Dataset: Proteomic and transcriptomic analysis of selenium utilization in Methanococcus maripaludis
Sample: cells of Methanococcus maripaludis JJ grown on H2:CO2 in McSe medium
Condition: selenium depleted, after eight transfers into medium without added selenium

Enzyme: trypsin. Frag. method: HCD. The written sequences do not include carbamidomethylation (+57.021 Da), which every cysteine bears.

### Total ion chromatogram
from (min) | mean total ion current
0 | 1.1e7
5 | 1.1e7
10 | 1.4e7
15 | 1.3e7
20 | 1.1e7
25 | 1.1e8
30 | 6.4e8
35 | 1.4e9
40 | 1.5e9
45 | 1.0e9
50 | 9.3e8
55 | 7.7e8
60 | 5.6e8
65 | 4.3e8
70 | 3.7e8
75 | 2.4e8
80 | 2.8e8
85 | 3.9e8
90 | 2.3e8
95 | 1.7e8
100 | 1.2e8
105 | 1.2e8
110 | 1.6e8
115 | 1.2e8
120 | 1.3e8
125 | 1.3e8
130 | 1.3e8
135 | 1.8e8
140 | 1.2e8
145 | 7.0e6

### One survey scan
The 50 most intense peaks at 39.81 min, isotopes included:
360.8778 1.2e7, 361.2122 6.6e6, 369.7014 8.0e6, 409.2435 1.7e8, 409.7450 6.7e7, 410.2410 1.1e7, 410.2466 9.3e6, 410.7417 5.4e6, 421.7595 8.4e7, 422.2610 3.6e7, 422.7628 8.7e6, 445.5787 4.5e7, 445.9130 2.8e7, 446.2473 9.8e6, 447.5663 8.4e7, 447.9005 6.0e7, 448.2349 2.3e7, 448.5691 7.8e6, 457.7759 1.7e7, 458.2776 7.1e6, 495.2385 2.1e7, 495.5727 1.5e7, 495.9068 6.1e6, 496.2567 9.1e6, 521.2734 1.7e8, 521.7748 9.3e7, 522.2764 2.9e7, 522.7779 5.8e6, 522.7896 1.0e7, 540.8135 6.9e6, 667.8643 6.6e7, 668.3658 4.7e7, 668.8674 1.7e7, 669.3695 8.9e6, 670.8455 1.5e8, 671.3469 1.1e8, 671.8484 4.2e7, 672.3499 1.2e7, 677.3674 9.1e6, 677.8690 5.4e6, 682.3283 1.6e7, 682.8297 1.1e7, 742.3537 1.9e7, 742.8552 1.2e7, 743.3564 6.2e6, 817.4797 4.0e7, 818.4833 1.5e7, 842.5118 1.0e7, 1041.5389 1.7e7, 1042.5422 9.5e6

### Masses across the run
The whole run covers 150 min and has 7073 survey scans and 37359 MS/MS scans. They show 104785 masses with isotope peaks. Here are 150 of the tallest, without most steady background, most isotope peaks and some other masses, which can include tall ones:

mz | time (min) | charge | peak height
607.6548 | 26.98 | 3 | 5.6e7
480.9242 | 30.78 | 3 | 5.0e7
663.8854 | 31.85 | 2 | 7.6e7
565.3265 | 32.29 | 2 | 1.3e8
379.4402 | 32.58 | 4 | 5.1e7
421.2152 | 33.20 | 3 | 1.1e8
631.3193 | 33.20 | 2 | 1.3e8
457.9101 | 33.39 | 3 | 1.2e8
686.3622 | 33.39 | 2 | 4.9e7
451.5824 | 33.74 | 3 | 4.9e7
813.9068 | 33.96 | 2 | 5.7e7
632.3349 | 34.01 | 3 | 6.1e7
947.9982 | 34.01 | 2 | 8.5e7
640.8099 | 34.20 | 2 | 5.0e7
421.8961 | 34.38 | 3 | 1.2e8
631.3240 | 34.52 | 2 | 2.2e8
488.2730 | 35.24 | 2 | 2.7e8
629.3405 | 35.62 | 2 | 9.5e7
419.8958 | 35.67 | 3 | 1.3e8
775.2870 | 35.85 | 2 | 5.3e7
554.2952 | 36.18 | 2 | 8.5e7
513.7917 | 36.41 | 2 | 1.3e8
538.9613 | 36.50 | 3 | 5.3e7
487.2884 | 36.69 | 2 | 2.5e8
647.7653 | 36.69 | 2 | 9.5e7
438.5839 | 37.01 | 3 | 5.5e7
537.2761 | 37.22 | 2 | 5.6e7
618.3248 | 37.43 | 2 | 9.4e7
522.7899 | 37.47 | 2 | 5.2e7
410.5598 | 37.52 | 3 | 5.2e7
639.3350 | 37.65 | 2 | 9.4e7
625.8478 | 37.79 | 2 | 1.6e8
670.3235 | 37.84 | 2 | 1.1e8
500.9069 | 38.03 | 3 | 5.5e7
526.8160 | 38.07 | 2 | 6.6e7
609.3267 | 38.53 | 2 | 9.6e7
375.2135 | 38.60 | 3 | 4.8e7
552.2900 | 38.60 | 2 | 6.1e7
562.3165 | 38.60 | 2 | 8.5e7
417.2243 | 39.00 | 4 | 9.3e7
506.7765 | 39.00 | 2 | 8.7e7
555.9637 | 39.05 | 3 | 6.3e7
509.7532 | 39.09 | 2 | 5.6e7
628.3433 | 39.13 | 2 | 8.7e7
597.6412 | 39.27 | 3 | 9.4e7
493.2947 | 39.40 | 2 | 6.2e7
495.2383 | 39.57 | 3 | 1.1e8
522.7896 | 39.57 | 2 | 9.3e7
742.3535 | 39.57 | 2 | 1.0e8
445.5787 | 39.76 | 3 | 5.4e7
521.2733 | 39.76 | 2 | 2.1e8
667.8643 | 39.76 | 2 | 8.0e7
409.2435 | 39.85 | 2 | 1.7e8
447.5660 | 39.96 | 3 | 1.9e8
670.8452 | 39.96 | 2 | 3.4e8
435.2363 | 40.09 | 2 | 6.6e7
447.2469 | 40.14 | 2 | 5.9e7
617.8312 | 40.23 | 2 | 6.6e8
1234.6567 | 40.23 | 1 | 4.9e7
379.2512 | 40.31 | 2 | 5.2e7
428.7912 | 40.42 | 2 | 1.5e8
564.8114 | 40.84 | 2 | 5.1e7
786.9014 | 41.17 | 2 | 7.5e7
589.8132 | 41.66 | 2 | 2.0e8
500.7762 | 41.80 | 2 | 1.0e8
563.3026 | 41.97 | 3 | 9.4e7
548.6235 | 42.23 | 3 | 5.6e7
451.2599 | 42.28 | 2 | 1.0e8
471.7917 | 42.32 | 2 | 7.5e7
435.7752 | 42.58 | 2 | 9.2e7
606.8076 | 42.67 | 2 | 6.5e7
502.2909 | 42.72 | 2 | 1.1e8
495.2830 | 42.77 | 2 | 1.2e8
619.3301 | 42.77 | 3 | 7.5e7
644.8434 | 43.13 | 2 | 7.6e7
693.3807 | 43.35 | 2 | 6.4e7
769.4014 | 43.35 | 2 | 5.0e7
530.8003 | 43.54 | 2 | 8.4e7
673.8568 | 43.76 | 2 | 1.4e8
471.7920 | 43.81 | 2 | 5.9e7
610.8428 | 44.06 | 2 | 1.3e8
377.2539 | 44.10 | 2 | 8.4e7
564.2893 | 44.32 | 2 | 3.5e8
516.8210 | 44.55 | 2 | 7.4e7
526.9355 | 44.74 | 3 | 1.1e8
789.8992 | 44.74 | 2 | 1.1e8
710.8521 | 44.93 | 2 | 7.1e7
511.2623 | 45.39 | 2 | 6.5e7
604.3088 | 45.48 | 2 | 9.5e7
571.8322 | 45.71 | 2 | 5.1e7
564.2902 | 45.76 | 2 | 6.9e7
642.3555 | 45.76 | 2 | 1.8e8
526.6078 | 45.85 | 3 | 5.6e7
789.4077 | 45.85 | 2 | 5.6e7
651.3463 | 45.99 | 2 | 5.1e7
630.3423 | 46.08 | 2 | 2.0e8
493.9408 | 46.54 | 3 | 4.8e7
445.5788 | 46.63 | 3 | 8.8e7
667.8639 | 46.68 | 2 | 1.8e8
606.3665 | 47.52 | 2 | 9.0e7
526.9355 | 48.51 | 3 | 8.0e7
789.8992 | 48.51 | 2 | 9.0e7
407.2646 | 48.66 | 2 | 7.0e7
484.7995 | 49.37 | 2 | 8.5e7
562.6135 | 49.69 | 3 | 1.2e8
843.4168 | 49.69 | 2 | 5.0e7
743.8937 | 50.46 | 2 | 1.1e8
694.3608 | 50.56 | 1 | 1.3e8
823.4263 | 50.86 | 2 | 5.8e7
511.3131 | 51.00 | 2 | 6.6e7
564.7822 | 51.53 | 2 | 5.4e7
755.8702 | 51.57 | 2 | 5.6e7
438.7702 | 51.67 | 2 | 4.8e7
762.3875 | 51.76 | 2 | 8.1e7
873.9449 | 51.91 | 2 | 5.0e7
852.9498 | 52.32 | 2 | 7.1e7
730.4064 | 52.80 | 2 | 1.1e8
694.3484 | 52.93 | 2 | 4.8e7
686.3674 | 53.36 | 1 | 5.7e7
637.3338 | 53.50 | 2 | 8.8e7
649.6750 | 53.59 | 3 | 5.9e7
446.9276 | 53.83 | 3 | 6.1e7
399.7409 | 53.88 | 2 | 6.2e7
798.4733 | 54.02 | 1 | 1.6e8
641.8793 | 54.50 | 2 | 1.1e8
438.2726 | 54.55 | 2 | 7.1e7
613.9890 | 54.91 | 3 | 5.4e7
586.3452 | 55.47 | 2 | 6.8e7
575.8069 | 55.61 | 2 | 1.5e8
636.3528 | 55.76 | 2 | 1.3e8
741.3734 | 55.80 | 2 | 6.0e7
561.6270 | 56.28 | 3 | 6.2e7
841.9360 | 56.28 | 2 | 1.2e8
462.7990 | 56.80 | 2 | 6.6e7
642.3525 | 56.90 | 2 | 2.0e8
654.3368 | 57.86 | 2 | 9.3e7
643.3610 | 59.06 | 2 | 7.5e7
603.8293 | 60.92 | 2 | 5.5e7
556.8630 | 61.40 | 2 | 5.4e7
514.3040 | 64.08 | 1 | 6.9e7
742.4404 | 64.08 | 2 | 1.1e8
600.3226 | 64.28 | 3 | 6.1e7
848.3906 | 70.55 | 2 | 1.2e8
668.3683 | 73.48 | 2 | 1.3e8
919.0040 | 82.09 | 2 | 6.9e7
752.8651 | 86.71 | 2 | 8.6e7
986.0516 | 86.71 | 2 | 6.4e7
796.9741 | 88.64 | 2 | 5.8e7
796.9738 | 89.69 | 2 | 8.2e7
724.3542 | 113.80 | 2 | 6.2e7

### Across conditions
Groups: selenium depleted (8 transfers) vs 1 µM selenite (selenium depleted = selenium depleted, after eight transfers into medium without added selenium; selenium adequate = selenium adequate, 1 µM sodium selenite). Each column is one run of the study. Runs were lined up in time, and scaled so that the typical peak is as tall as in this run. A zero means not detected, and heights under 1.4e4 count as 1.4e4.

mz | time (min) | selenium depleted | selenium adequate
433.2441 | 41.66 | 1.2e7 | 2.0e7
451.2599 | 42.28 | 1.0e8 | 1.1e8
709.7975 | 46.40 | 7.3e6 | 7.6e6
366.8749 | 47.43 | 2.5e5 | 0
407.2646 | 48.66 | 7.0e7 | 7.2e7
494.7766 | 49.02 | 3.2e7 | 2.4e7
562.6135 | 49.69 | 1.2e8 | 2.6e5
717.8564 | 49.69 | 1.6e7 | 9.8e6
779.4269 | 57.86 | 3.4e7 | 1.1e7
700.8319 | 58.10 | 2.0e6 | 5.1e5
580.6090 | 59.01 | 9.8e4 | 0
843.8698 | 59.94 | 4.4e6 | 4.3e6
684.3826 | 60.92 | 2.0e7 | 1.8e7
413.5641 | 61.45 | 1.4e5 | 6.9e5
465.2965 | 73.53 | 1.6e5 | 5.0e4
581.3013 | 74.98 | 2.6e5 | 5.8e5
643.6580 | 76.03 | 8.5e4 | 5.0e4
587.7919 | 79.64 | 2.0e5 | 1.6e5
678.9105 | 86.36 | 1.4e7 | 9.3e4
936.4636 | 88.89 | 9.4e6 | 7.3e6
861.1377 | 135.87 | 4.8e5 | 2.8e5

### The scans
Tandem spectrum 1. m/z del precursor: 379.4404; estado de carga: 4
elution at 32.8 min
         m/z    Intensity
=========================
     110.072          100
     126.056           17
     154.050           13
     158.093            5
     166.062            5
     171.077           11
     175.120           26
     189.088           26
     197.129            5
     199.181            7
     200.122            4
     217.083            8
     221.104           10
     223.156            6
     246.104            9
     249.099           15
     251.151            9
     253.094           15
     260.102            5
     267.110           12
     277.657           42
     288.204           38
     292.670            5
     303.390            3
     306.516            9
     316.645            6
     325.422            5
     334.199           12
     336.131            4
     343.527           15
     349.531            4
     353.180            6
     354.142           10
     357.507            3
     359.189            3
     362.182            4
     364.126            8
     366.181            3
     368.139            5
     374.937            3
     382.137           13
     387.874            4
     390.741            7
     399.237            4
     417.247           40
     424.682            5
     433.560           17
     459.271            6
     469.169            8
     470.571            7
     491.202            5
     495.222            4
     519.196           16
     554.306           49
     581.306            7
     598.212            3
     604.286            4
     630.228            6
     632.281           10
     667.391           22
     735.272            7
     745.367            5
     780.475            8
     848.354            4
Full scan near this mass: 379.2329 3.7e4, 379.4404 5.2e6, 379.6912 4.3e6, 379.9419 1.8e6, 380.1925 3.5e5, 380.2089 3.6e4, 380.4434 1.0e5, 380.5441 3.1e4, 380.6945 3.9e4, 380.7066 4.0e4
Explained peaks:
mz,ion
110.07,imm H
158.09,y1-17
175.12,y1
189.09,a2
200.12,y3-18(2+)
217.08,b2
223.16,internal HL-28
249.10,internal EH-18
251.15,internal HL
253.09,internal HD
267.11,internal EH
277.66,y4(2+)
288.20,y2
306.52,y7(3+)
325.42,y10(4+)
334.20,y5(2+)
336.13,b3-18
349.53,y8(3+)
354.14,b3
364.13,internal EHD-18
368.14,b6(2+)
374.94,parent-18(4+)
382.14,internal EHD
387.87,y9(3+)
390.74,y6(2+)
399.24,y3-18
417.25,y3
424.68,b7(2+)
433.56,y10(3+)
459.27,y7(2+)
469.17,b4
495.22,internal DEHL
519.20,internal HDEH
554.31,y4
581.31,y9(2+)
598.21,b5
667.39,y5
735.27,b6
780.48,y6
848.35,b7
Peptide call: SEHDEHLIHEIR
How sure: firm, 99%
Source protein: Coenzyme F420-reducing hydrogenase, gamma subunit (vhuG, A0A2L1CAY6)

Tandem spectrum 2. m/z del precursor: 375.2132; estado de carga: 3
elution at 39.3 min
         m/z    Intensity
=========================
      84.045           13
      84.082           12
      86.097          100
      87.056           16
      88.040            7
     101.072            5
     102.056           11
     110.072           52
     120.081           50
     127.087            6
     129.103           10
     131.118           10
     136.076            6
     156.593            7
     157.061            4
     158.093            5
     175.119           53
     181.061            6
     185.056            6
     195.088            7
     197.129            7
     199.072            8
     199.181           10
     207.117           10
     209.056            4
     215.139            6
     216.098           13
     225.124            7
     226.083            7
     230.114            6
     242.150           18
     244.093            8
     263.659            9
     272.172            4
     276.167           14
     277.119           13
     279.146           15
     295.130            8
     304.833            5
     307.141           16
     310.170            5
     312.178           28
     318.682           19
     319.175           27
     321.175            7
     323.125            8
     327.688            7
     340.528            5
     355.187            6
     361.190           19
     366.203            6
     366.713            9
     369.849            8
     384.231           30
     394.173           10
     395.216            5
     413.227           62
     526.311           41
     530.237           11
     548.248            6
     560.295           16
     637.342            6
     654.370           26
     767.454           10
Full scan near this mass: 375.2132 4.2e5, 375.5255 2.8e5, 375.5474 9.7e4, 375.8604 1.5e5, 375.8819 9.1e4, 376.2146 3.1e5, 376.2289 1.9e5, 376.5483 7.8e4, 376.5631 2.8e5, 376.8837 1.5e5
Explained peaks:
mz,ion
84.05,imm E-18
86.10,imm L/I
87.06,a1
101.07,imm Q
102.06,imm E
110.07,imm H
158.09,y1-17
175.12,y1
207.12,y3(2+)
216.10,a2
226.08,b2-18
242.15,internal LQ
244.09,b2
263.66,y4(2+)
276.17,y2
318.68,y5-18(2+)
319.18,y5-17(2+)
327.69,y5(2+)
384.23,y6(2+)
395.22,y3-18
413.23,y3
526.31,y4
637.34,y5-17
654.37,y5
767.45,y6
Peptide call: NEILQIHTR
How sure: firm, 99%
Source protein: Transitional endoplasmic reticulum ATPase (HNP88_000152, A0A7J9P876)

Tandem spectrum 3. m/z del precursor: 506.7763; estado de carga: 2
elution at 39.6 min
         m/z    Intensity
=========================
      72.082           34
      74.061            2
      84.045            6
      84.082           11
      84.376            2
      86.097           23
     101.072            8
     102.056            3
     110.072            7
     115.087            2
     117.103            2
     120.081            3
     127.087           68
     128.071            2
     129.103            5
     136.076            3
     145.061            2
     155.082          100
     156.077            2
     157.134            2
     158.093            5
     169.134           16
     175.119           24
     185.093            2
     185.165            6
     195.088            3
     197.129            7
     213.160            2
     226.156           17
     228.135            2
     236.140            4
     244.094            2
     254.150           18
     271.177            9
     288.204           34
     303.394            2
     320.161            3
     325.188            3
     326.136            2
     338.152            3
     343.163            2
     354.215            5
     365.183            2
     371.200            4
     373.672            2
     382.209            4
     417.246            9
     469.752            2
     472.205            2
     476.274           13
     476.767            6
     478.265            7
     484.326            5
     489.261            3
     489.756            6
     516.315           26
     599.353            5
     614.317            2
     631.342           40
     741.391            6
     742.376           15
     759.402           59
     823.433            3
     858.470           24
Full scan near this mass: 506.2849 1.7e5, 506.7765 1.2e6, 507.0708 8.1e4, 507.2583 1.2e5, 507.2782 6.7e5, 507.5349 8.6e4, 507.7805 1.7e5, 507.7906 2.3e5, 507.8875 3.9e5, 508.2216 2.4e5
Explained peaks:
mz,ion
72.08,imm V
84.05,imm E-18
86.10,imm L/I
101.07,imm Q
102.06,imm E
127.09,a2
155.08,b2
158.09,y1-17
169.13,internal PV-28
175.12,y1
197.13,internal PV
226.16,a3
228.14,internal VQ
236.14,b3-18
244.09,internal QD
254.15,b3
271.18,y2-17
288.20,y2
325.19,internal PVQ
343.16,internal VQD
354.22,a4
365.18,b4-17
371.20,y6-18(2+)
382.21,b4
417.25,y3
469.75,y8-17(2+)
472.21,internal QDVE
478.27,y8(2+)
516.32,y4
614.32,y5-17
631.34,y5
741.39,y6-18
742.38,y6-17
759.40,y6
858.47,y7
Peptide call: GPVQDVEIR
How sure: firm, 99%
Source protein: Acetyl-CoA decarbonylase/synthase complex subunit alpha (cdhA, A0A2L1C7U5)

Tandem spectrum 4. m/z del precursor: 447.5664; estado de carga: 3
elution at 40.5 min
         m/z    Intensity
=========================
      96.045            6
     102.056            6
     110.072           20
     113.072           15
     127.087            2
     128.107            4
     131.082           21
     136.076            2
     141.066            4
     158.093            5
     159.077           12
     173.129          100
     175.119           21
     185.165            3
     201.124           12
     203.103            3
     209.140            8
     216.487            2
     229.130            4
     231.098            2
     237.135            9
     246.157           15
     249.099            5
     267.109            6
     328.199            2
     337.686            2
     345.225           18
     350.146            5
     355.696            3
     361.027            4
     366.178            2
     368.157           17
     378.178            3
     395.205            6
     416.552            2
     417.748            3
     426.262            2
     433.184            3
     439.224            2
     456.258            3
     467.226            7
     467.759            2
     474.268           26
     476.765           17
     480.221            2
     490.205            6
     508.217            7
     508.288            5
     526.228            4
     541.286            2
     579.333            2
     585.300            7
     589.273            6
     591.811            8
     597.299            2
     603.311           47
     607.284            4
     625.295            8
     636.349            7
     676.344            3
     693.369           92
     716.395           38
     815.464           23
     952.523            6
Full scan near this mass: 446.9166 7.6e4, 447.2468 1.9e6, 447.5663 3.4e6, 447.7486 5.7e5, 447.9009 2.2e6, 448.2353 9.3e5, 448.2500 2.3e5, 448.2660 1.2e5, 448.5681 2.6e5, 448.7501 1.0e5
Explained peaks:
mz,ion
102.06,imm E
110.07,imm H
131.08,a2
141.07,b2-18
158.09,y1-17
159.08,b2
175.12,y1
203.10,internal TT
209.14,internal HV-28
229.13,y2-17
231.10,internal TE
237.14,internal HV
246.16,y2
249.10,internal EH-18
267.11,internal EH
328.20,y3-17
345.23,y3
350.15,internal TEH-18
366.18,internal EHV
368.16,internal TEH
456.26,y4-18
467.23,internal TEHV
467.76,y8-18(2+)
474.27,y4
476.77,y8(2+)
508.22,b5-18
526.23,b5
541.29,y9(2+)
585.30,y5-18
591.81,y10(2+)
597.30,a6
603.31,y5
607.28,b6-18
625.30,b6
716.40,y6
815.46,y7
952.52,y8
Peptide call: GTTEHVIEEVAR
How sure: firm, 99%
Source protein: Thermosome subunit (groL, A0A2L1CBG1)

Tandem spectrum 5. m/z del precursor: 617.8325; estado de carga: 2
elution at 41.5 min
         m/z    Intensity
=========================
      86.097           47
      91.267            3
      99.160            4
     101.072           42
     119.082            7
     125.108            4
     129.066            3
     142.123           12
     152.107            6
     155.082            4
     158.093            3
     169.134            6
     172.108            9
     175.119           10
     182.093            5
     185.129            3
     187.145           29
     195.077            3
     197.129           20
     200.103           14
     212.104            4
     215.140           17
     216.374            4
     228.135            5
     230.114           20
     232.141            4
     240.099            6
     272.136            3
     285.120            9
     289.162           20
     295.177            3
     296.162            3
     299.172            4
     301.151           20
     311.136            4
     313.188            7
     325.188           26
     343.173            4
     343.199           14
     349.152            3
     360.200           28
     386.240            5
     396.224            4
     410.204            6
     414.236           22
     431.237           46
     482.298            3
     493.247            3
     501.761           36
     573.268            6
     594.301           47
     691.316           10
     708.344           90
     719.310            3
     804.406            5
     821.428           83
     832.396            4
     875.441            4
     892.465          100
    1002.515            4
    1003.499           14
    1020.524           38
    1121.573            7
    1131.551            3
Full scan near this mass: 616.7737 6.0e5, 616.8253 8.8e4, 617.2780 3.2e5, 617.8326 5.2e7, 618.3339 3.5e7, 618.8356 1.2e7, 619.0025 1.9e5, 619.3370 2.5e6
Explained peaks:
mz,ion
86.10,imm L/I
101.07,imm Q
129.07,internal AG
158.09,y1-17
172.11,internal QA-28
175.12,y1
185.13,internal AL
187.15,a2
197.13,b2-18
200.10,internal QA
212.10,internal TQ-18
215.14,b2
228.14,internal LN
230.11,internal TQ
232.14,y2
272.14,y3-17
289.16,y3
299.17,internal ALN
301.15,internal TQA
313.19,internal QAL
325.19,b3-18
343.17,y4-17
343.20,b3
349.15,internal NYA
360.20,y4
386.24,a4
396.22,b4-18
414.24,b4
431.24,y5
594.30,y6
691.32,y7-17
708.34,y7
804.41,y8-17
821.43,y8
875.44,y9-17
892.47,y9
1003.50,y10-17
1020.52,y10
1121.57,y11
Peptide call: LTQALNYAAGGR
How sure: firm, 99%
Source protein: Uncharacterized protein (DUF169 family) (HNP85_001352, A0A2L1CB44)

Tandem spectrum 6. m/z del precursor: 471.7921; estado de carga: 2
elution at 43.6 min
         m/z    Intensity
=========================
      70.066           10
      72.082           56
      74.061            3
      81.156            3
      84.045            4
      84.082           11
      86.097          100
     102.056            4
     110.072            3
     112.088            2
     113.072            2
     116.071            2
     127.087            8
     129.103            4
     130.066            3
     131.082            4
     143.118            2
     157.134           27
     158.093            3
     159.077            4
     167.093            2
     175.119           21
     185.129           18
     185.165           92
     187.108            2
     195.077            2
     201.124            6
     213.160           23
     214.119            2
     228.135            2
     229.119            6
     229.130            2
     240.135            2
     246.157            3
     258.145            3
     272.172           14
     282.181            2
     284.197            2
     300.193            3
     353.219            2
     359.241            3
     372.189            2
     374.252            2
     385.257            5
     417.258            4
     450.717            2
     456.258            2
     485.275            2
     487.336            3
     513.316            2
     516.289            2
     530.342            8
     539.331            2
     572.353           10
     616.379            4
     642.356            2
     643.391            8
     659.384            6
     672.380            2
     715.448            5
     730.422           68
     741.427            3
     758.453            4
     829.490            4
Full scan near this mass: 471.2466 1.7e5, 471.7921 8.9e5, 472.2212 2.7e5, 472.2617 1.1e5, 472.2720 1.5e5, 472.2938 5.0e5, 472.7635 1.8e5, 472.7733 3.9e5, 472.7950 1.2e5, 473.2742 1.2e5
Explained peaks:
mz,ion
72.08,imm V
86.10,imm L/I
112.09,imm R-17
131.08,internal SA-28
157.13,internal LA-28
158.09,y1-17
159.08,internal SA
175.12,y1
185.13,internal LA
185.17,a2
187.11,internal VS
213.16,b2
214.12,internal VN
228.14,internal NL
229.13,y2-17
240.14,internal VSA-18
246.16,y2
258.15,internal VSA
282.18,b3-18
300.19,b3
353.22,b4-18
359.24,y3
372.19,internal SAVN
456.26,y4-17
572.35,y5
643.39,y6
730.42,y7
829.49,y8
Peptide call: LVSAVNLAR
How sure: firm, 99%
Source protein: AMP phosphorylase (MMP0327, Q6M0E4)

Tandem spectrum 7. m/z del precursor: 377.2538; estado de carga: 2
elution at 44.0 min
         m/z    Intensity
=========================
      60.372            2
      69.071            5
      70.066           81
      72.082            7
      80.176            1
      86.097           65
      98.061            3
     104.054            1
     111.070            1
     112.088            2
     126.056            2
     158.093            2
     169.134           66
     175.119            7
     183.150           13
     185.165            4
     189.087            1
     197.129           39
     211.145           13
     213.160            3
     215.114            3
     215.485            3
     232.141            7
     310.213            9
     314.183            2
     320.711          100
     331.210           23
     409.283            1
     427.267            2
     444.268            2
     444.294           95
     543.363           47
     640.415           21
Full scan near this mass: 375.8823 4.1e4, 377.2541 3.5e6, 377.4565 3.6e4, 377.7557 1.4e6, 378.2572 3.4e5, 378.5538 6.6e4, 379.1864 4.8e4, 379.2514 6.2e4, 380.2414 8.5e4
Explained peaks:
mz,ion
70.07,imm P
72.08,imm V
86.10,imm L/I
112.09,imm R-17
158.09,y1-17
169.13,internal PV-28
175.12,y1
183.15,a2
185.17,internal VL-28
197.13,internal PV
211.15,b2
213.16,internal VL
215.11,y2-17
232.14,y2
310.21,b3
314.18,y3-17
320.71,y6(2+)
331.21,y3
409.28,internal PVLV
427.27,y4-17
444.29,y4
543.36,y5
640.42,y6
Peptide call: IPVLVGR
How sure: firm, 99%
Source protein: Ribonuclease J (rnjB, A0A2L1CB48)

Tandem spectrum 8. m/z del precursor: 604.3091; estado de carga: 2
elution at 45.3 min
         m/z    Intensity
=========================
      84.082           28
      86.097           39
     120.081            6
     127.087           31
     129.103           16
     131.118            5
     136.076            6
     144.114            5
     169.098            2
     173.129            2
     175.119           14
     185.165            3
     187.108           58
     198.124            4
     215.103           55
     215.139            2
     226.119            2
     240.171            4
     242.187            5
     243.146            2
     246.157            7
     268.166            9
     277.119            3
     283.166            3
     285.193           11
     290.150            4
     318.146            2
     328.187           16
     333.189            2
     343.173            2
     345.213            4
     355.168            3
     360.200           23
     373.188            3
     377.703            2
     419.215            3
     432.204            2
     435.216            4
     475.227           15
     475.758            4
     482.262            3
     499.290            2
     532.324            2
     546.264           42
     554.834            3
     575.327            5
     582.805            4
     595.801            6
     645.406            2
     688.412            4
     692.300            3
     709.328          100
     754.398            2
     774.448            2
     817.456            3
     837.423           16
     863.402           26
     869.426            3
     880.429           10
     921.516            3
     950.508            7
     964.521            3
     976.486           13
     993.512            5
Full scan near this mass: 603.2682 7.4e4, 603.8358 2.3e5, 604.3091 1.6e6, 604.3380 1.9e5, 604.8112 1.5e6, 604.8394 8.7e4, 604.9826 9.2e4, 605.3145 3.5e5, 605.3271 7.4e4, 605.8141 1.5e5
Explained peaks:
mz,ion
86.10,imm L/I
136.08,imm Y
175.12,y1
187.11,a2
215.10,b2
246.16,y2
285.19,internal LK(carb)
328.19,b3
343.17,y3-17
355.17,y6(2+)
360.20,y3
432.20,y7-17(2+)
475.23,y4
482.26,b4-17
499.29,b4
546.26,y5
595.80,parent-17(2+)
692.30,y6-17
709.33,y6
863.40,y7-17
880.43,y7
976.49,y8-17
993.51,y8
Peptide call: DVLK(carb)YADNAR
How sure: good, 90%
Source protein: Small ribosomal subunit protein eS4 (rps4e, P62428)

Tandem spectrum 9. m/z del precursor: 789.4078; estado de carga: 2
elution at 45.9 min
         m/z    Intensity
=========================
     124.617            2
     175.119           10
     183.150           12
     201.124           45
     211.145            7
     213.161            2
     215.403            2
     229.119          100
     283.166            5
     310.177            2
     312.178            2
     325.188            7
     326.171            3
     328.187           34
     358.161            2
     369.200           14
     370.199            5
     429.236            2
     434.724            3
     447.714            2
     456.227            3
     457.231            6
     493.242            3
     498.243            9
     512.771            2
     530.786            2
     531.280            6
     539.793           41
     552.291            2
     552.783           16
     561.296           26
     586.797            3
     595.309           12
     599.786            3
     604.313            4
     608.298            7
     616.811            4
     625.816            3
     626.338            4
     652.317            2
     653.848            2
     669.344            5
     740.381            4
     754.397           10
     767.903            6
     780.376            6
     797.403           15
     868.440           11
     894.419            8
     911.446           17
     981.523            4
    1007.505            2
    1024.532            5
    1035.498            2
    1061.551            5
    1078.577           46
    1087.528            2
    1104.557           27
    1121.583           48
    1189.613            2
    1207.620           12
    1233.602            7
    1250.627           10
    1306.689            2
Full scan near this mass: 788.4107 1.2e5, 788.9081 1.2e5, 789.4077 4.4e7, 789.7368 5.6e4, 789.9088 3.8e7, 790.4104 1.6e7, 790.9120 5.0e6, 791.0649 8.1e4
Explained peaks:
mz,ion
175.12,y1
183.15,internal PL-28
201.12,a2
211.15,internal PL
213.16,internal LV
229.12,b2
310.18,b3-18
312.18,y2
325.19,internal PLN
326.17,internal VEP
328.19,b3
369.20,y3
429.24,a4
447.71,y8-17(2+)
456.23,y8(2+)
457.23,b4
498.24,y4
512.77,y9(2+)
552.29,y10-18(2+)
552.78,y10-17(2+)
561.30,y10(2+)
616.81,y11-18(2+)
625.82,y11(2+)
652.32,y5-17
669.34,y5
740.38,y6
780.38,y7-17
797.40,y7
894.42,y8-17
911.45,y8
1007.51,y9-17
1024.53,y9
1104.56,y10-17
1121.58,y10
1233.60,y11-17
1250.63,y11
Peptide call: DLVEPLNGAK(carb)EGHR
How sure: good, 90%
Source protein: Methyl-coenzyme M reductase subunit gamma (mcrG, A0A2L1CBG2)

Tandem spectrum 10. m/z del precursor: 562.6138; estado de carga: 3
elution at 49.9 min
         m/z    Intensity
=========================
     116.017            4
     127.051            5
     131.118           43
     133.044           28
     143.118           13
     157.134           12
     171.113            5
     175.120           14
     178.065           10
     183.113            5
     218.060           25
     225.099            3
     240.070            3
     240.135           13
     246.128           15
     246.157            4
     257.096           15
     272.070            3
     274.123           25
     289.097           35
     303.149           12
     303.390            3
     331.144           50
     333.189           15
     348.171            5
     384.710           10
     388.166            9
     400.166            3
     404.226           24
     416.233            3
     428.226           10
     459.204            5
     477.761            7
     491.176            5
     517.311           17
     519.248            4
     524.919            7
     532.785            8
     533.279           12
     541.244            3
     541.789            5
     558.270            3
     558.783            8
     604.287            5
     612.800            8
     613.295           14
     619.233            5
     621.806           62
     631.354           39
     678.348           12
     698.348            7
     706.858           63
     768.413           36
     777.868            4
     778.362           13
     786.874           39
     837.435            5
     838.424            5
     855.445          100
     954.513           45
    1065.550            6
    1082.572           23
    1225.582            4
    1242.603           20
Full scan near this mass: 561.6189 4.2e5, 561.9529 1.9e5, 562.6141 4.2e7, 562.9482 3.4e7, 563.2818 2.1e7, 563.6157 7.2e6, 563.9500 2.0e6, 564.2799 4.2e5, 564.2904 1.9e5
Explained peaks:
mz,ion
133.04,imm C(cam)
143.12,internal GI-28
171.11,internal GI
175.12,y1
218.06,internal CG
225.10,internal SH
246.13,a2
246.16,y2
274.12,b2
289.10,internal CQ
303.15,a3
331.14,b3
333.19,y3
384.71,y7(2+)
388.17,internal CQV
404.23,y4
428.23,y8(2+)
459.20,internal GICQ
477.76,y9(2+)
491.18,internal CGIC
517.31,y5
524.92,y14(3+)
532.79,y10-18(2+)
533.28,y10-17(2+)
541.79,y10(2+)
612.80,y11-18(2+)
613.30,y11-17(2+)
621.81,y11(2+)
631.35,y6
678.35,y12(2+)
698.35,y13-17(2+)
706.86,y13(2+)
768.41,y7
777.87,y14-18(2+)
778.36,y14-17(2+)
786.87,y14(2+)
837.44,y8-18
838.42,y8-17
855.45,y8
954.51,y9
1065.55,y10-17
1082.57,y10
1225.58,y11-17
1242.60,y11
Peptide call: ICGICQVSHNLASAR
How sure: firm, 99%
Source protein: F420-non-reducing hydrogenase large subunit (HNP85_000520, A0A8T4CLH4)

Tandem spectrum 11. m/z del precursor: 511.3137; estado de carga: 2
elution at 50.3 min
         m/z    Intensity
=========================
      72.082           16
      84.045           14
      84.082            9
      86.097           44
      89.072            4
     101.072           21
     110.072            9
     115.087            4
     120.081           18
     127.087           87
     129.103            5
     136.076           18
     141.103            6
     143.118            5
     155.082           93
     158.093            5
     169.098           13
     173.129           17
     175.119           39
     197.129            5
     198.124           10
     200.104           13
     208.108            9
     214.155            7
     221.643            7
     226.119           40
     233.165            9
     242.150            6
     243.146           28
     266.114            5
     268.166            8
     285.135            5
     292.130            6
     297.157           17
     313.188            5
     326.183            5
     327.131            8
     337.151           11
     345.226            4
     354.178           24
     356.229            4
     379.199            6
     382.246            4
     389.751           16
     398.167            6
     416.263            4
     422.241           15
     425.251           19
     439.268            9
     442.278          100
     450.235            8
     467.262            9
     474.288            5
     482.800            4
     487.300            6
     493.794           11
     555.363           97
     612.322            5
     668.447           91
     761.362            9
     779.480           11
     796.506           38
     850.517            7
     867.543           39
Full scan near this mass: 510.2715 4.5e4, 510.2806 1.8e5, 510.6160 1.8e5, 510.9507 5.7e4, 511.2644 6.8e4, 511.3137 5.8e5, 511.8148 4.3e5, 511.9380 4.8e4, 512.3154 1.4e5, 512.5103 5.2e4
Explained peaks:
mz,ion
72.08,imm V
84.05,imm Q-17
86.10,imm L/I
101.07,imm Q
127.09,a2
141.10,internal PA-28
155.08,b2
158.09,y1-17
169.10,internal PA
175.12,y1
198.12,a3
200.10,internal AQ
208.11,b3-18
214.16,internal QI-28
226.12,b3
242.15,internal QI
268.17,internal PAV
297.16,internal PAQ
313.19,internal AQI
326.18,a4
337.15,b4-17
345.23,y3
354.18,b4
425.25,y4-17
439.27,a5
442.28,y4
450.24,b5-17
467.26,b5
474.29,y9-17(2+)
482.80,y9(2+)
555.36,y5
668.45,y6
779.48,y7-17
796.51,y7
850.52,y8-17
867.54,y8
Peptide call: GPAQIIPAVR
How sure: firm, 99%
Source protein: Elongation factor 2 (fusA, Q6LXI2)

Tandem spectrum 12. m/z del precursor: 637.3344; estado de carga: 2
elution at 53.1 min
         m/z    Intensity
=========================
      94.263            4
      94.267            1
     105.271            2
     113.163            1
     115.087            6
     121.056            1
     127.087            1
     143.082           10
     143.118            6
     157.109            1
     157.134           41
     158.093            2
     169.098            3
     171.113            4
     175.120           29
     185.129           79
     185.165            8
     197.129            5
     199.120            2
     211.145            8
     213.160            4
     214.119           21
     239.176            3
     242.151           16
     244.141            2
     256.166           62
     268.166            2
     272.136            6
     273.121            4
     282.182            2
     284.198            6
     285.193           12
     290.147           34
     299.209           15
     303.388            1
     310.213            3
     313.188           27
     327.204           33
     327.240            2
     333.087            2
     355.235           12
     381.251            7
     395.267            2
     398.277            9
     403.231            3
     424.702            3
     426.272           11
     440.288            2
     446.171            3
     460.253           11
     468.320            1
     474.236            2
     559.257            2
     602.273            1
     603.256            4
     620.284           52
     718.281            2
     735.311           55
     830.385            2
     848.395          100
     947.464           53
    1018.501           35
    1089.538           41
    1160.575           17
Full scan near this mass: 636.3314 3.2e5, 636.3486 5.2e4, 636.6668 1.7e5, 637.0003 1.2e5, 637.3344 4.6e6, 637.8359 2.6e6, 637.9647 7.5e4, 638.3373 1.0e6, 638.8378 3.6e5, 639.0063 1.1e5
Explained peaks:
mz,ion
115.09,internal AA-28
143.08,internal AA
143.12,internal AV-28
157.11,y1-18
157.13,a2
158.09,y1-17
171.11,internal AV
175.12,y1
185.13,b2
185.17,internal VL-28
213.16,internal VL
214.12,internal AAA
242.15,internal AAV
256.17,b3
272.14,y2-18
273.12,y2-17
284.20,internal AVL
290.15,y2
299.21,a4
313.19,internal AAAV
327.20,b4
333.09,internal DCG
355.24,internal AAVL
398.28,a5
403.23,y3
424.70,y7(2+)
426.27,b5
446.17,internal LDCG
460.25,y4
474.24,y8(2+)
602.27,y5-18
603.26,y5-17
620.28,y5
718.28,y6-17
735.31,y6
830.39,y7-18
848.40,y7
947.46,y8
1018.50,y9
1089.54,y10
1160.58,y11
Peptide call: IAAAVLDCGIDR
How sure: firm, 99%
Source protein: Large ribosomal subunit protein eL19 (rpl19e, A0A2L1CC59)

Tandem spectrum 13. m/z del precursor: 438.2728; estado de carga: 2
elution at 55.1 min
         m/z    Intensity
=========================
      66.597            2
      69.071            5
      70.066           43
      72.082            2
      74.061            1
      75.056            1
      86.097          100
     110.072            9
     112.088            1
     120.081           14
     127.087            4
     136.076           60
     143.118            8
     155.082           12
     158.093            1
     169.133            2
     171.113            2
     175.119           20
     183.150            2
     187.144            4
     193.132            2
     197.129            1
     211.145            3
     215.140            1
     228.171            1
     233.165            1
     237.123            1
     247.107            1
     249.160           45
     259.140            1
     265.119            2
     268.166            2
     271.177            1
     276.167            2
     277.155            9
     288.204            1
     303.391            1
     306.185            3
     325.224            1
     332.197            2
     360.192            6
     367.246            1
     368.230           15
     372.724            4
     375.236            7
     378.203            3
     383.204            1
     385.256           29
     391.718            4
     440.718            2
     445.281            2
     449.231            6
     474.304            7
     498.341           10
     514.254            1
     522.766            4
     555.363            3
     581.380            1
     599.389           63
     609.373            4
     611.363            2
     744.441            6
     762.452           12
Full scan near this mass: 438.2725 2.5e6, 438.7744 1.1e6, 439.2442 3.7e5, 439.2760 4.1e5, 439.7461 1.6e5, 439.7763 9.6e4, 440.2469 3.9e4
Explained peaks:
mz,ion
70.07,imm P
74.06,imm T
86.10,imm L/I
112.09,imm R-17
136.08,imm Y
158.09,y1-17
175.12,y1
183.15,internal IP-28
187.14,internal TI-28
197.13,internal TI-18
211.15,internal IP
215.14,internal TI
237.12,internal YT-28
247.11,internal YT-18
249.16,a2
265.12,internal YT
271.18,y2-17
277.16,b2
288.20,y2
360.19,b3-18
367.25,y3-18
368.23,y3-17
372.72,y6-18(2+)
378.20,b3
385.26,y3
498.34,y4
581.38,y5-18
599.39,y5
744.44,y6-18
762.45,y6
Peptide call: IYTIPLR
How sure: firm, 99%
Source protein: Large ribosomal subunit protein eL31 (rpl31e, Q6M155)

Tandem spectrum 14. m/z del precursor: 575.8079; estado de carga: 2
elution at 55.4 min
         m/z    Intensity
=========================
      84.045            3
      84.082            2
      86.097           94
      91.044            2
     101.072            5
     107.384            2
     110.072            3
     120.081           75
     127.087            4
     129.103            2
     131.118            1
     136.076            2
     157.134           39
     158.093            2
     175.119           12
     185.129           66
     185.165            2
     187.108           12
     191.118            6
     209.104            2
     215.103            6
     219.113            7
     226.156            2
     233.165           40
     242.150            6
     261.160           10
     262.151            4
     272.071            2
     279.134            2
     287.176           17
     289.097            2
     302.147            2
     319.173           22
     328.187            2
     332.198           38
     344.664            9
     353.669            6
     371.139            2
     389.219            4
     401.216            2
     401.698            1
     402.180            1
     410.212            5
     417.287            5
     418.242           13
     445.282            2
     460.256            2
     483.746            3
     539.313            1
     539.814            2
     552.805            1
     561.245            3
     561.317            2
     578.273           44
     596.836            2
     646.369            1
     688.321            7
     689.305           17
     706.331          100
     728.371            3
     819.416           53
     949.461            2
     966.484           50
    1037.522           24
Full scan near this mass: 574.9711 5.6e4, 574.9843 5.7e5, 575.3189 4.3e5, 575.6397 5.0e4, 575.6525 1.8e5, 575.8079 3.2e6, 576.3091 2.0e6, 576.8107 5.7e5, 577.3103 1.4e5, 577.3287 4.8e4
Explained peaks:
mz,ion
84.05,imm Q-17
86.10,imm L/I
101.07,imm Q
120.08,imm F
157.13,a2
158.09,y1-17
175.12,y1
185.13,b2
191.12,internal AF-28
219.11,internal AF
233.17,internal FI-28
242.15,internal IQ
261.16,internal FI
262.15,y2
289.10,internal QC
302.15,y3-17
319.17,y3
332.20,b3
344.66,y6-18(2+)
353.67,y6(2+)
389.22,internal FIQ
401.22,y4-17
401.70,y7-17(2+)
402.18,internal IQC
410.21,y7(2+)
417.29,a4
418.24,y4
445.28,b4
460.26,internal AFIQ
483.75,y8(2+)
561.25,y5-17
578.27,y5
688.32,y6-18
689.31,y6-17
706.33,y6
819.42,y7
949.46,y8-17
966.48,y8
1037.52,y9
Peptide call: IAFIQCVGSR
How sure: firm, 99%
Source protein: CoB--CoM heterodisulfide reductase iron-sulfur subunit A (hdrA, A0A2L1C897)

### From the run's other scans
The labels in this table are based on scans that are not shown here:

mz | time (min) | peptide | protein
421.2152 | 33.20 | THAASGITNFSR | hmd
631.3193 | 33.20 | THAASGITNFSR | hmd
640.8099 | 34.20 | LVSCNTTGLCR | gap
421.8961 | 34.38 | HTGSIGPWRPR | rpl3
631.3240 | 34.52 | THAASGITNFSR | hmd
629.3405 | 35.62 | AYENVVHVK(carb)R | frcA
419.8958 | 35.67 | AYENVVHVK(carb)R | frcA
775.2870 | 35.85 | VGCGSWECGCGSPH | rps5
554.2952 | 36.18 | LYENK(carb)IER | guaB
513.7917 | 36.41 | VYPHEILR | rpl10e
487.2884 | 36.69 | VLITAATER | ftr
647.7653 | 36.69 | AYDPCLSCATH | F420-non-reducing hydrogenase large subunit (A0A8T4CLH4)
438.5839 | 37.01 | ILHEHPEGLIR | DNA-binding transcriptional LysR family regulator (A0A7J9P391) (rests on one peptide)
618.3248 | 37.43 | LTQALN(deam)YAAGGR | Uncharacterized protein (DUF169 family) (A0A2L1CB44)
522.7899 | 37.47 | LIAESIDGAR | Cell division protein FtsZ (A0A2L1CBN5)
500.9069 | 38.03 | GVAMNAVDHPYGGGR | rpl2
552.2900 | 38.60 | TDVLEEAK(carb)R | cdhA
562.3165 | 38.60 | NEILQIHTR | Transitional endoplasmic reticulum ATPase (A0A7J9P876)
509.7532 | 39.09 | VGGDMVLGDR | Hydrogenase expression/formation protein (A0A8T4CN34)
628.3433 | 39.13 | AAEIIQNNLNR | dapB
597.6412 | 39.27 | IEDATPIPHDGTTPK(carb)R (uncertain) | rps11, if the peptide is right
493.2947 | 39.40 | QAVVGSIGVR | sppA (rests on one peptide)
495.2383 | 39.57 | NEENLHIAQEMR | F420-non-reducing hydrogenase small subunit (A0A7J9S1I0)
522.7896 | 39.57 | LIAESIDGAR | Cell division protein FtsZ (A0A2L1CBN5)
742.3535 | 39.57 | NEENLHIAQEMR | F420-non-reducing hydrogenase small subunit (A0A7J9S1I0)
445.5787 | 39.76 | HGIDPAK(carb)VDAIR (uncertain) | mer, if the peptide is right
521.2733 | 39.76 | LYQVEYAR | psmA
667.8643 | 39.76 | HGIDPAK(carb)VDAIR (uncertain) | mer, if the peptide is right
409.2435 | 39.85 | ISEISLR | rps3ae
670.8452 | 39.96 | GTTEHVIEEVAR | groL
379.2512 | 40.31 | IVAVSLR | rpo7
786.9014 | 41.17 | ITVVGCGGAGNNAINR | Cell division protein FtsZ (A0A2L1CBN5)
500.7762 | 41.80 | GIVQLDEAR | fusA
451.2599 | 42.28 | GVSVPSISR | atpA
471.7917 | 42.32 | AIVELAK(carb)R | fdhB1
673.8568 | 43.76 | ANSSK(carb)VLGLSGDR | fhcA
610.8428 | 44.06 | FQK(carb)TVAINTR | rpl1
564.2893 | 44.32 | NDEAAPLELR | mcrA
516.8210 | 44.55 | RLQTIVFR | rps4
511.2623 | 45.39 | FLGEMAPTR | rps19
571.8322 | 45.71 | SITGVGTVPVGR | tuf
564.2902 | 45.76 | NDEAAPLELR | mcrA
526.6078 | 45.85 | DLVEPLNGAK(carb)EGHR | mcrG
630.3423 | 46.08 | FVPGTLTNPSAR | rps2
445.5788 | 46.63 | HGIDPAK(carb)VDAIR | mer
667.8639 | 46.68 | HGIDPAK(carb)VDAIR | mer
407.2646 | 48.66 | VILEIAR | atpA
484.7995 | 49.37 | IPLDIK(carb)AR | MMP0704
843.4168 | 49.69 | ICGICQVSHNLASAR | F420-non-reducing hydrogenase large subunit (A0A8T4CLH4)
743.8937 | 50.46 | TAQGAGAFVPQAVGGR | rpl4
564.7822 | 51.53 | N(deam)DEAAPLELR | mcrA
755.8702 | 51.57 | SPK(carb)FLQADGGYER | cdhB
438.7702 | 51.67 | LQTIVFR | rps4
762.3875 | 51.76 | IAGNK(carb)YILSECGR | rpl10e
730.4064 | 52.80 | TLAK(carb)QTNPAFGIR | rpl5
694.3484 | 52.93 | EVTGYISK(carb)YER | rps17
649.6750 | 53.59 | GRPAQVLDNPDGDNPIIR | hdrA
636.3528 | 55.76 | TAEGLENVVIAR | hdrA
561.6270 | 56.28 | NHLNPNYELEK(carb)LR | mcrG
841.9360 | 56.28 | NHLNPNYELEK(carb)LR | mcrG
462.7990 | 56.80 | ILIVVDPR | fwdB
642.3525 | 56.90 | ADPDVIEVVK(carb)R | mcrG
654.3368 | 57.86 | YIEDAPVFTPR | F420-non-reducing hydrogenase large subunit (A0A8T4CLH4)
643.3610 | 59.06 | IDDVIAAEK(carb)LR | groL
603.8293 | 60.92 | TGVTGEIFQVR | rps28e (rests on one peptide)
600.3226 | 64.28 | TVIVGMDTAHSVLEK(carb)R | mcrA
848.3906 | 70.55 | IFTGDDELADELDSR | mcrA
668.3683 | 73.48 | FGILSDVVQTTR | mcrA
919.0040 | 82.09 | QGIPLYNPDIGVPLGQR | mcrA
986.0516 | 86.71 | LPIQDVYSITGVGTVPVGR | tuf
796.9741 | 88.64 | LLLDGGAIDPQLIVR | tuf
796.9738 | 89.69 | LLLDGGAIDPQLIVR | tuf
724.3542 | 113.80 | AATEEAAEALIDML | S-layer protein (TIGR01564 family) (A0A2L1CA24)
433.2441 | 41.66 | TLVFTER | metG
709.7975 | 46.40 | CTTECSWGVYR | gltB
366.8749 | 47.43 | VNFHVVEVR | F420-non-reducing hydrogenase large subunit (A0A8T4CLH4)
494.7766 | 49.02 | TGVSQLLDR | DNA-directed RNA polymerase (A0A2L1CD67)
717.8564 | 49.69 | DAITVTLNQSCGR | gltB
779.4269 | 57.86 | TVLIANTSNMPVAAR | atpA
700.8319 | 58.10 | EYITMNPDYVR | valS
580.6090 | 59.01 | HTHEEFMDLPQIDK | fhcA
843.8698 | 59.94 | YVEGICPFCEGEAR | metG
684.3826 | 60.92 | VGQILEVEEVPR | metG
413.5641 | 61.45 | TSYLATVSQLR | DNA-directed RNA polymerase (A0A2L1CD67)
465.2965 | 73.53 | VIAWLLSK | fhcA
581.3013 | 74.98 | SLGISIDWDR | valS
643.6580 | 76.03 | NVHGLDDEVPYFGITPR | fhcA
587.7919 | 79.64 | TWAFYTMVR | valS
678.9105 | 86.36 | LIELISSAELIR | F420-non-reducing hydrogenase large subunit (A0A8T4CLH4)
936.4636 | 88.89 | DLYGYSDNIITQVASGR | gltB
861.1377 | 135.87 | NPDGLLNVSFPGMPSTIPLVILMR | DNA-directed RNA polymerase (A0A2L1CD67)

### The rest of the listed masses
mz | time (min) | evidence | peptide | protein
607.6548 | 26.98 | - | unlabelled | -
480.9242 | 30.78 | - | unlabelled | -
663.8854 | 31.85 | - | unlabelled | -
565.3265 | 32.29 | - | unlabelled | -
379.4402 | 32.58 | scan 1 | SEHDEHLIHEIR | vhuG
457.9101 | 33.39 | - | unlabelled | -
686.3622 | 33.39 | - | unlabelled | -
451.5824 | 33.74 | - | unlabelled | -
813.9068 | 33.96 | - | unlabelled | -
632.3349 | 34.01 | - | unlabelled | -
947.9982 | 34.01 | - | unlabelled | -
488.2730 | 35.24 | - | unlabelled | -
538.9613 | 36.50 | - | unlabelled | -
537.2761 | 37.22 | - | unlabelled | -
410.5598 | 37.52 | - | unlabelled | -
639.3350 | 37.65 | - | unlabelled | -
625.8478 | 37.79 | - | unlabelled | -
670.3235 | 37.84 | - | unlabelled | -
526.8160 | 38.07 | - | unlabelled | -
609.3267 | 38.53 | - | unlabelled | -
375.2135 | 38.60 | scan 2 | NEILQIHTR | Transitional endoplasmic reticulum ATPase (A0A7J9P876)
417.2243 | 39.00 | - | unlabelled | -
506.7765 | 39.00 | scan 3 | GPVQDVEIR | cdhA
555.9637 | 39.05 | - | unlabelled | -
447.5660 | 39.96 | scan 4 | GTTEHVIEEVAR | groL
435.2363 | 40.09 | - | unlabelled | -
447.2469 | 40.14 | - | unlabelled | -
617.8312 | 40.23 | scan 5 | LTQALNYAAGGR | Uncharacterized protein (DUF169 family) (A0A2L1CB44)
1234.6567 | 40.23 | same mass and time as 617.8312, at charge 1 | LTQALNYAAGGR | Uncharacterized protein (DUF169 family) (A0A2L1CB44)
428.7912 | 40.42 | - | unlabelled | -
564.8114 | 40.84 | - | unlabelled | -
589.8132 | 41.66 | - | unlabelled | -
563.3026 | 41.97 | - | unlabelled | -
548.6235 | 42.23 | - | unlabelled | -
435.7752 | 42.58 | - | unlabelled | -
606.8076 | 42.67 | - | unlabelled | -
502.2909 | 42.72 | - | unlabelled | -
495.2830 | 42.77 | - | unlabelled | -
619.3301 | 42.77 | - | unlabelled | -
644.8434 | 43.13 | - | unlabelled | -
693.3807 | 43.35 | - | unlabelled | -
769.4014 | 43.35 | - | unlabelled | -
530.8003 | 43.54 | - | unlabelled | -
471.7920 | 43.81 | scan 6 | LVSAVNLAR | MMP0327
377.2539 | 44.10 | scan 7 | IPVLVGR | rnjB
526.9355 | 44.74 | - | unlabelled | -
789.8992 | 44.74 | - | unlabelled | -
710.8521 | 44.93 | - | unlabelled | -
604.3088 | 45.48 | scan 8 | DVLK(carb)YADNAR | rps4e
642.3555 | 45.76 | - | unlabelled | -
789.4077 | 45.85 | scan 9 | DLVEPLNGAK(carb)EGHR | mcrG
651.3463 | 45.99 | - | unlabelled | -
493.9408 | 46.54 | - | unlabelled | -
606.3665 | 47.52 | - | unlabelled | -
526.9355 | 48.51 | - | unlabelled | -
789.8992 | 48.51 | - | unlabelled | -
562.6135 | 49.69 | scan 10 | ICGICQVSHNLASAR | F420-non-reducing hydrogenase large subunit (A0A8T4CLH4)
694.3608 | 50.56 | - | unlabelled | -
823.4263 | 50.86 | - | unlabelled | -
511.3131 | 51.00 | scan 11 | GPAQIIPAVR | fusA
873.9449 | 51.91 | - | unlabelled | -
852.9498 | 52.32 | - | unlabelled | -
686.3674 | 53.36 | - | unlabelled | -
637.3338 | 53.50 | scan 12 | IAAAVLDCGIDR | rpl19e
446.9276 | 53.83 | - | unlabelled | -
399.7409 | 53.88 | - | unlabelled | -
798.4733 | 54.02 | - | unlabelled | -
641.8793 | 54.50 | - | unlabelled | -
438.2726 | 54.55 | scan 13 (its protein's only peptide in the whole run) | IYTIPLR | rpl31e (rests on one peptide)
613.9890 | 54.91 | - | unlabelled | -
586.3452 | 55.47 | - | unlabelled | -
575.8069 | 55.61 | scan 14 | IAFIQCVGSR | hdrA
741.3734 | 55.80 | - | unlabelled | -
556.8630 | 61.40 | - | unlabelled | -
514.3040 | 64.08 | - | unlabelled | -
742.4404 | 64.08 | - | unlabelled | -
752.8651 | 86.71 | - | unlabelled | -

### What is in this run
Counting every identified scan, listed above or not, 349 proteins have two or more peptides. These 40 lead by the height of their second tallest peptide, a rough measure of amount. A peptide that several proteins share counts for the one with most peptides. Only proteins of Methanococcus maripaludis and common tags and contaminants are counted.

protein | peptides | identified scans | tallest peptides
Methyl-coenzyme M reductase subunit alpha (mcrA, A0A7J9PKB0) | 55 | 311 | 3.5e8 1.3e8 1.2e8
CoB--CoM heterodisulfide reductase iron-sulfur subunit A (hdrA, A0A2L1C897) | 24 | 80 | 1.5e8 1.3e8 5.9e7
Methyl-coenzyme M reductase subunit gamma (mcrG, A0A2L1CBG2) | 23 | 131 | 2.0e8 1.2e8 5.6e7
Large ribosomal subunit protein uL1 (rpl1, Q6M0L0) | 8 | 20 | 1.3e8 1.1e8 1.2e7
F420-non-reducing hydrogenase large subunit (HNP85_000520, A0A8T4CLH4) | 27 | 137 | 1.2e8 9.5e7 9.3e7
Large ribosomal subunit protein uL16 (rpl10e, Q6LXR0) | 5 | 17 | 1.3e8 8.1e7 2.3e7
Thermosome subunit (groL, A0A2L1CBG1) | 23 | 165 | 3.4e8 7.5e7 4.8e7
Cell division protein FtsZ (ftsZ_2, A0A2L1CBN5) | 10 | 30 | 9.3e7 7.5e7 4.2e6
A-type ATP synthase subunit A (atpA, Q6LYE7) | 16 | 66 | 1.0e8 7.0e7 3.4e7
Small ribosomal subunit protein eS1 (rps3ae, Q6LZG0) | 9 | 18 | 1.7e8 6.8e7 5.4e7
Elongation factor 2 (fusA, Q6LXI2) | 17 | 59 | 1.0e8 6.6e7 2.1e7
Elongation factor 1-alpha (tuf, Q6LXI1) | 17 | 120 | 8.2e7 6.4e7 5.1e7
Acetyl-CoA decarbonylase/synthase complex subunit alpha (cdhA, A0A2L1C7U5) | 10 | 27 | 8.7e7 6.1e7 4.8e7
Large ribosomal subunit protein uL2 (rpl2, Q6LX08) | 7 | 42 | 5.5e7 4.8e7 3.2e7
Small ribosomal subunit protein uS4 (rps4, Q6LXN0) | 9 | 26 | 7.4e7 4.8e7 3.6e6
Glutamate synthase domain-containing protein 1 (H0S71_08970, A0A7J9P1L1) | 5 | 10 | 5.6e7 4.0e7 2.7e7
Transitional endoplasmic reticulum ATPase (HNP88_000152, A0A7J9P876) | 19 | 61 | 8.5e7 3.7e7 3.2e7
Transcription termination factor FttA (fttA, Q6LZD5) | 7 | 16 | 3.9e7 3.5e7 2.8e7
F420-dependent formate dehydrogenase 1 subunit beta (fdhB1, Q6LXQ2) | 7 | 14 | 7.5e7 3.4e7 3.9e6
Small ribosomal subunit protein eS4 (rps4e, P62428) | 5 | 9 | 9.5e7 3.4e7 4.5e5
Proteasome subunit alpha (psmA, Q6M0L9) | 6 | 19 | 2.1e8 3.1e7 1.5e6
FeS cluster assembly protein SufB (sufB, A0A2L1CCF2) | 7 | 29 | 3.4e7 3.0e7 2.8e7
Ribonuclease J (rnjB, A0A2L1CB48) | 6 | 18 | 8.4e7 3.0e7 2.0e7
Coenzyme F420 hydrogenase subunit alpha (frcA, A0A2L1C9N8) | 18 | 82 | 1.3e8 2.9e7 4.3e6
4-hydroxy-tetrahydrodipicolinate reductase (dapB, Q6LYR5) | 4 | 14 | 8.7e7 2.8e7 8.7e6
5,10-methylenetetrahydromethanopterin reductase (mer, A0A7J9P8K4) | 16 | 66 | 1.8e8 2.7e7 2.4e7
Acetyl-CoA C-acetyltransferase (H0S71_02745, A0A2L1CCD4) | 5 | 23 | 4.0e7 2.7e7 1.2e7
Small ribosomal subunit protein uS2 (rps2, Q6LZG2) | 8 | 50 | 2.0e8 2.6e7 1.9e7
Transcription initiation factor IIB (tfb, Q6M176) | 8 | 24 | 3.3e7 2.6e7 1.3e7
ABC transporter ATP-binding protein (yurY, A0A2L1CCE6) | 4 | 18 | 2.8e7 2.4e7 1.8e7
Ribonucleoside-triphosphate reductase (nrdD, A0A2L1CA64) | 12 | 46 | 2.3e7 2.2e7 1.5e7
DNA topoisomerase I (HNP87_001075, A0A2L1CAL8) | 4 | 12 | 2.9e7 2.2e7 1.5e6
Methionine--tRNA ligase (metG, Q6M0E5) | 11 | 22 | 2.2e7 2.0e7 1.2e7
DNA-directed RNA polymerase subunit Rpo7 (rpo7, A0A7J9PSI8) | 3 | 6 | 5.2e7 2.0e7 2.3e5
DUF2193 domain-containing protein (HNP85_000665, A0A8T4CPJ8) | 10 | 25 | 4.2e7 1.9e7 1.1e7
Aspartate--tRNA(Asp/Asn) ligase (aspS, Q6LWU0) | 6 | 13 | 3.1e7 1.9e7 4.1e6
DNA-directed RNA polymerase subunit Rpo1C (rpo1C, Q6LXI7) | 5 | 11 | 4.1e7 1.9e7 1.5e7
Proline--tRNA ligase (proS, Q6LZD3) | 5 | 17 | 2.2e7 1.8e7 1.5e7
Pyridoxal 5'-phosphate synthase subunit PdxS (pdxS, Q6M115) | 4 | 4 | 2.1e7 1.7e7 2.7e6
H(2)/formate:CoB-CoM heterodisulfide,ferredoxin reductase subunit A (hdrA, Q6LWL2) | 9 | 24 | 3.3e7 1.6e7 1.2e7

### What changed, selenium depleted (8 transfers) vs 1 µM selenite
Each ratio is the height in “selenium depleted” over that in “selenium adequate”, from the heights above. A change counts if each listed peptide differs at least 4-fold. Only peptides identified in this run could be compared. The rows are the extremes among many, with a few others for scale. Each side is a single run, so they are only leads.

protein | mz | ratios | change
F420-non-reducing hydrogenase large subunit (HNP85_000520, A0A8T4CLH4) | 562.6135, 678.9105, 366.8749 | 460, 150, over 18 | more in selenium depleted
Formylmethanofuran dehydrogenase subunit A (fhcA, A0A2L1CC65) | 465.2965, 580.6090, 643.6580 | 3.2, over 7, 1.7 | not clearly different
DNA-directed RNA polymerase (rpoB_2, A0A2L1CD67) | 494.7766, 861.1377, 413.5641 | 1.3, 1.7, 0.2 | not clearly different
Archaeal glutamate synthase [NADPH] (gltB, A0A2L1CAS6) | 717.8564, 936.4636, 709.7975 | 1.6, 1.3, 0.96 | not clearly different
Valine--tRNA ligase (valS, Q6LZP0) | 700.8319, 581.3013, 587.7919 | 3.9, 0.45, 1.2 | not clearly different
Methionine--tRNA ligase (metG, Q6M0E5) | 684.3826, 433.2441, 843.8698 | 1.1, 0.6, 1 | not clearly different
A-type ATP synthase subunit A (atpA, Q6LYE7) | 451.2599, 407.2646, 779.4269 | 0.91, 0.97, 3.1 | not clearly different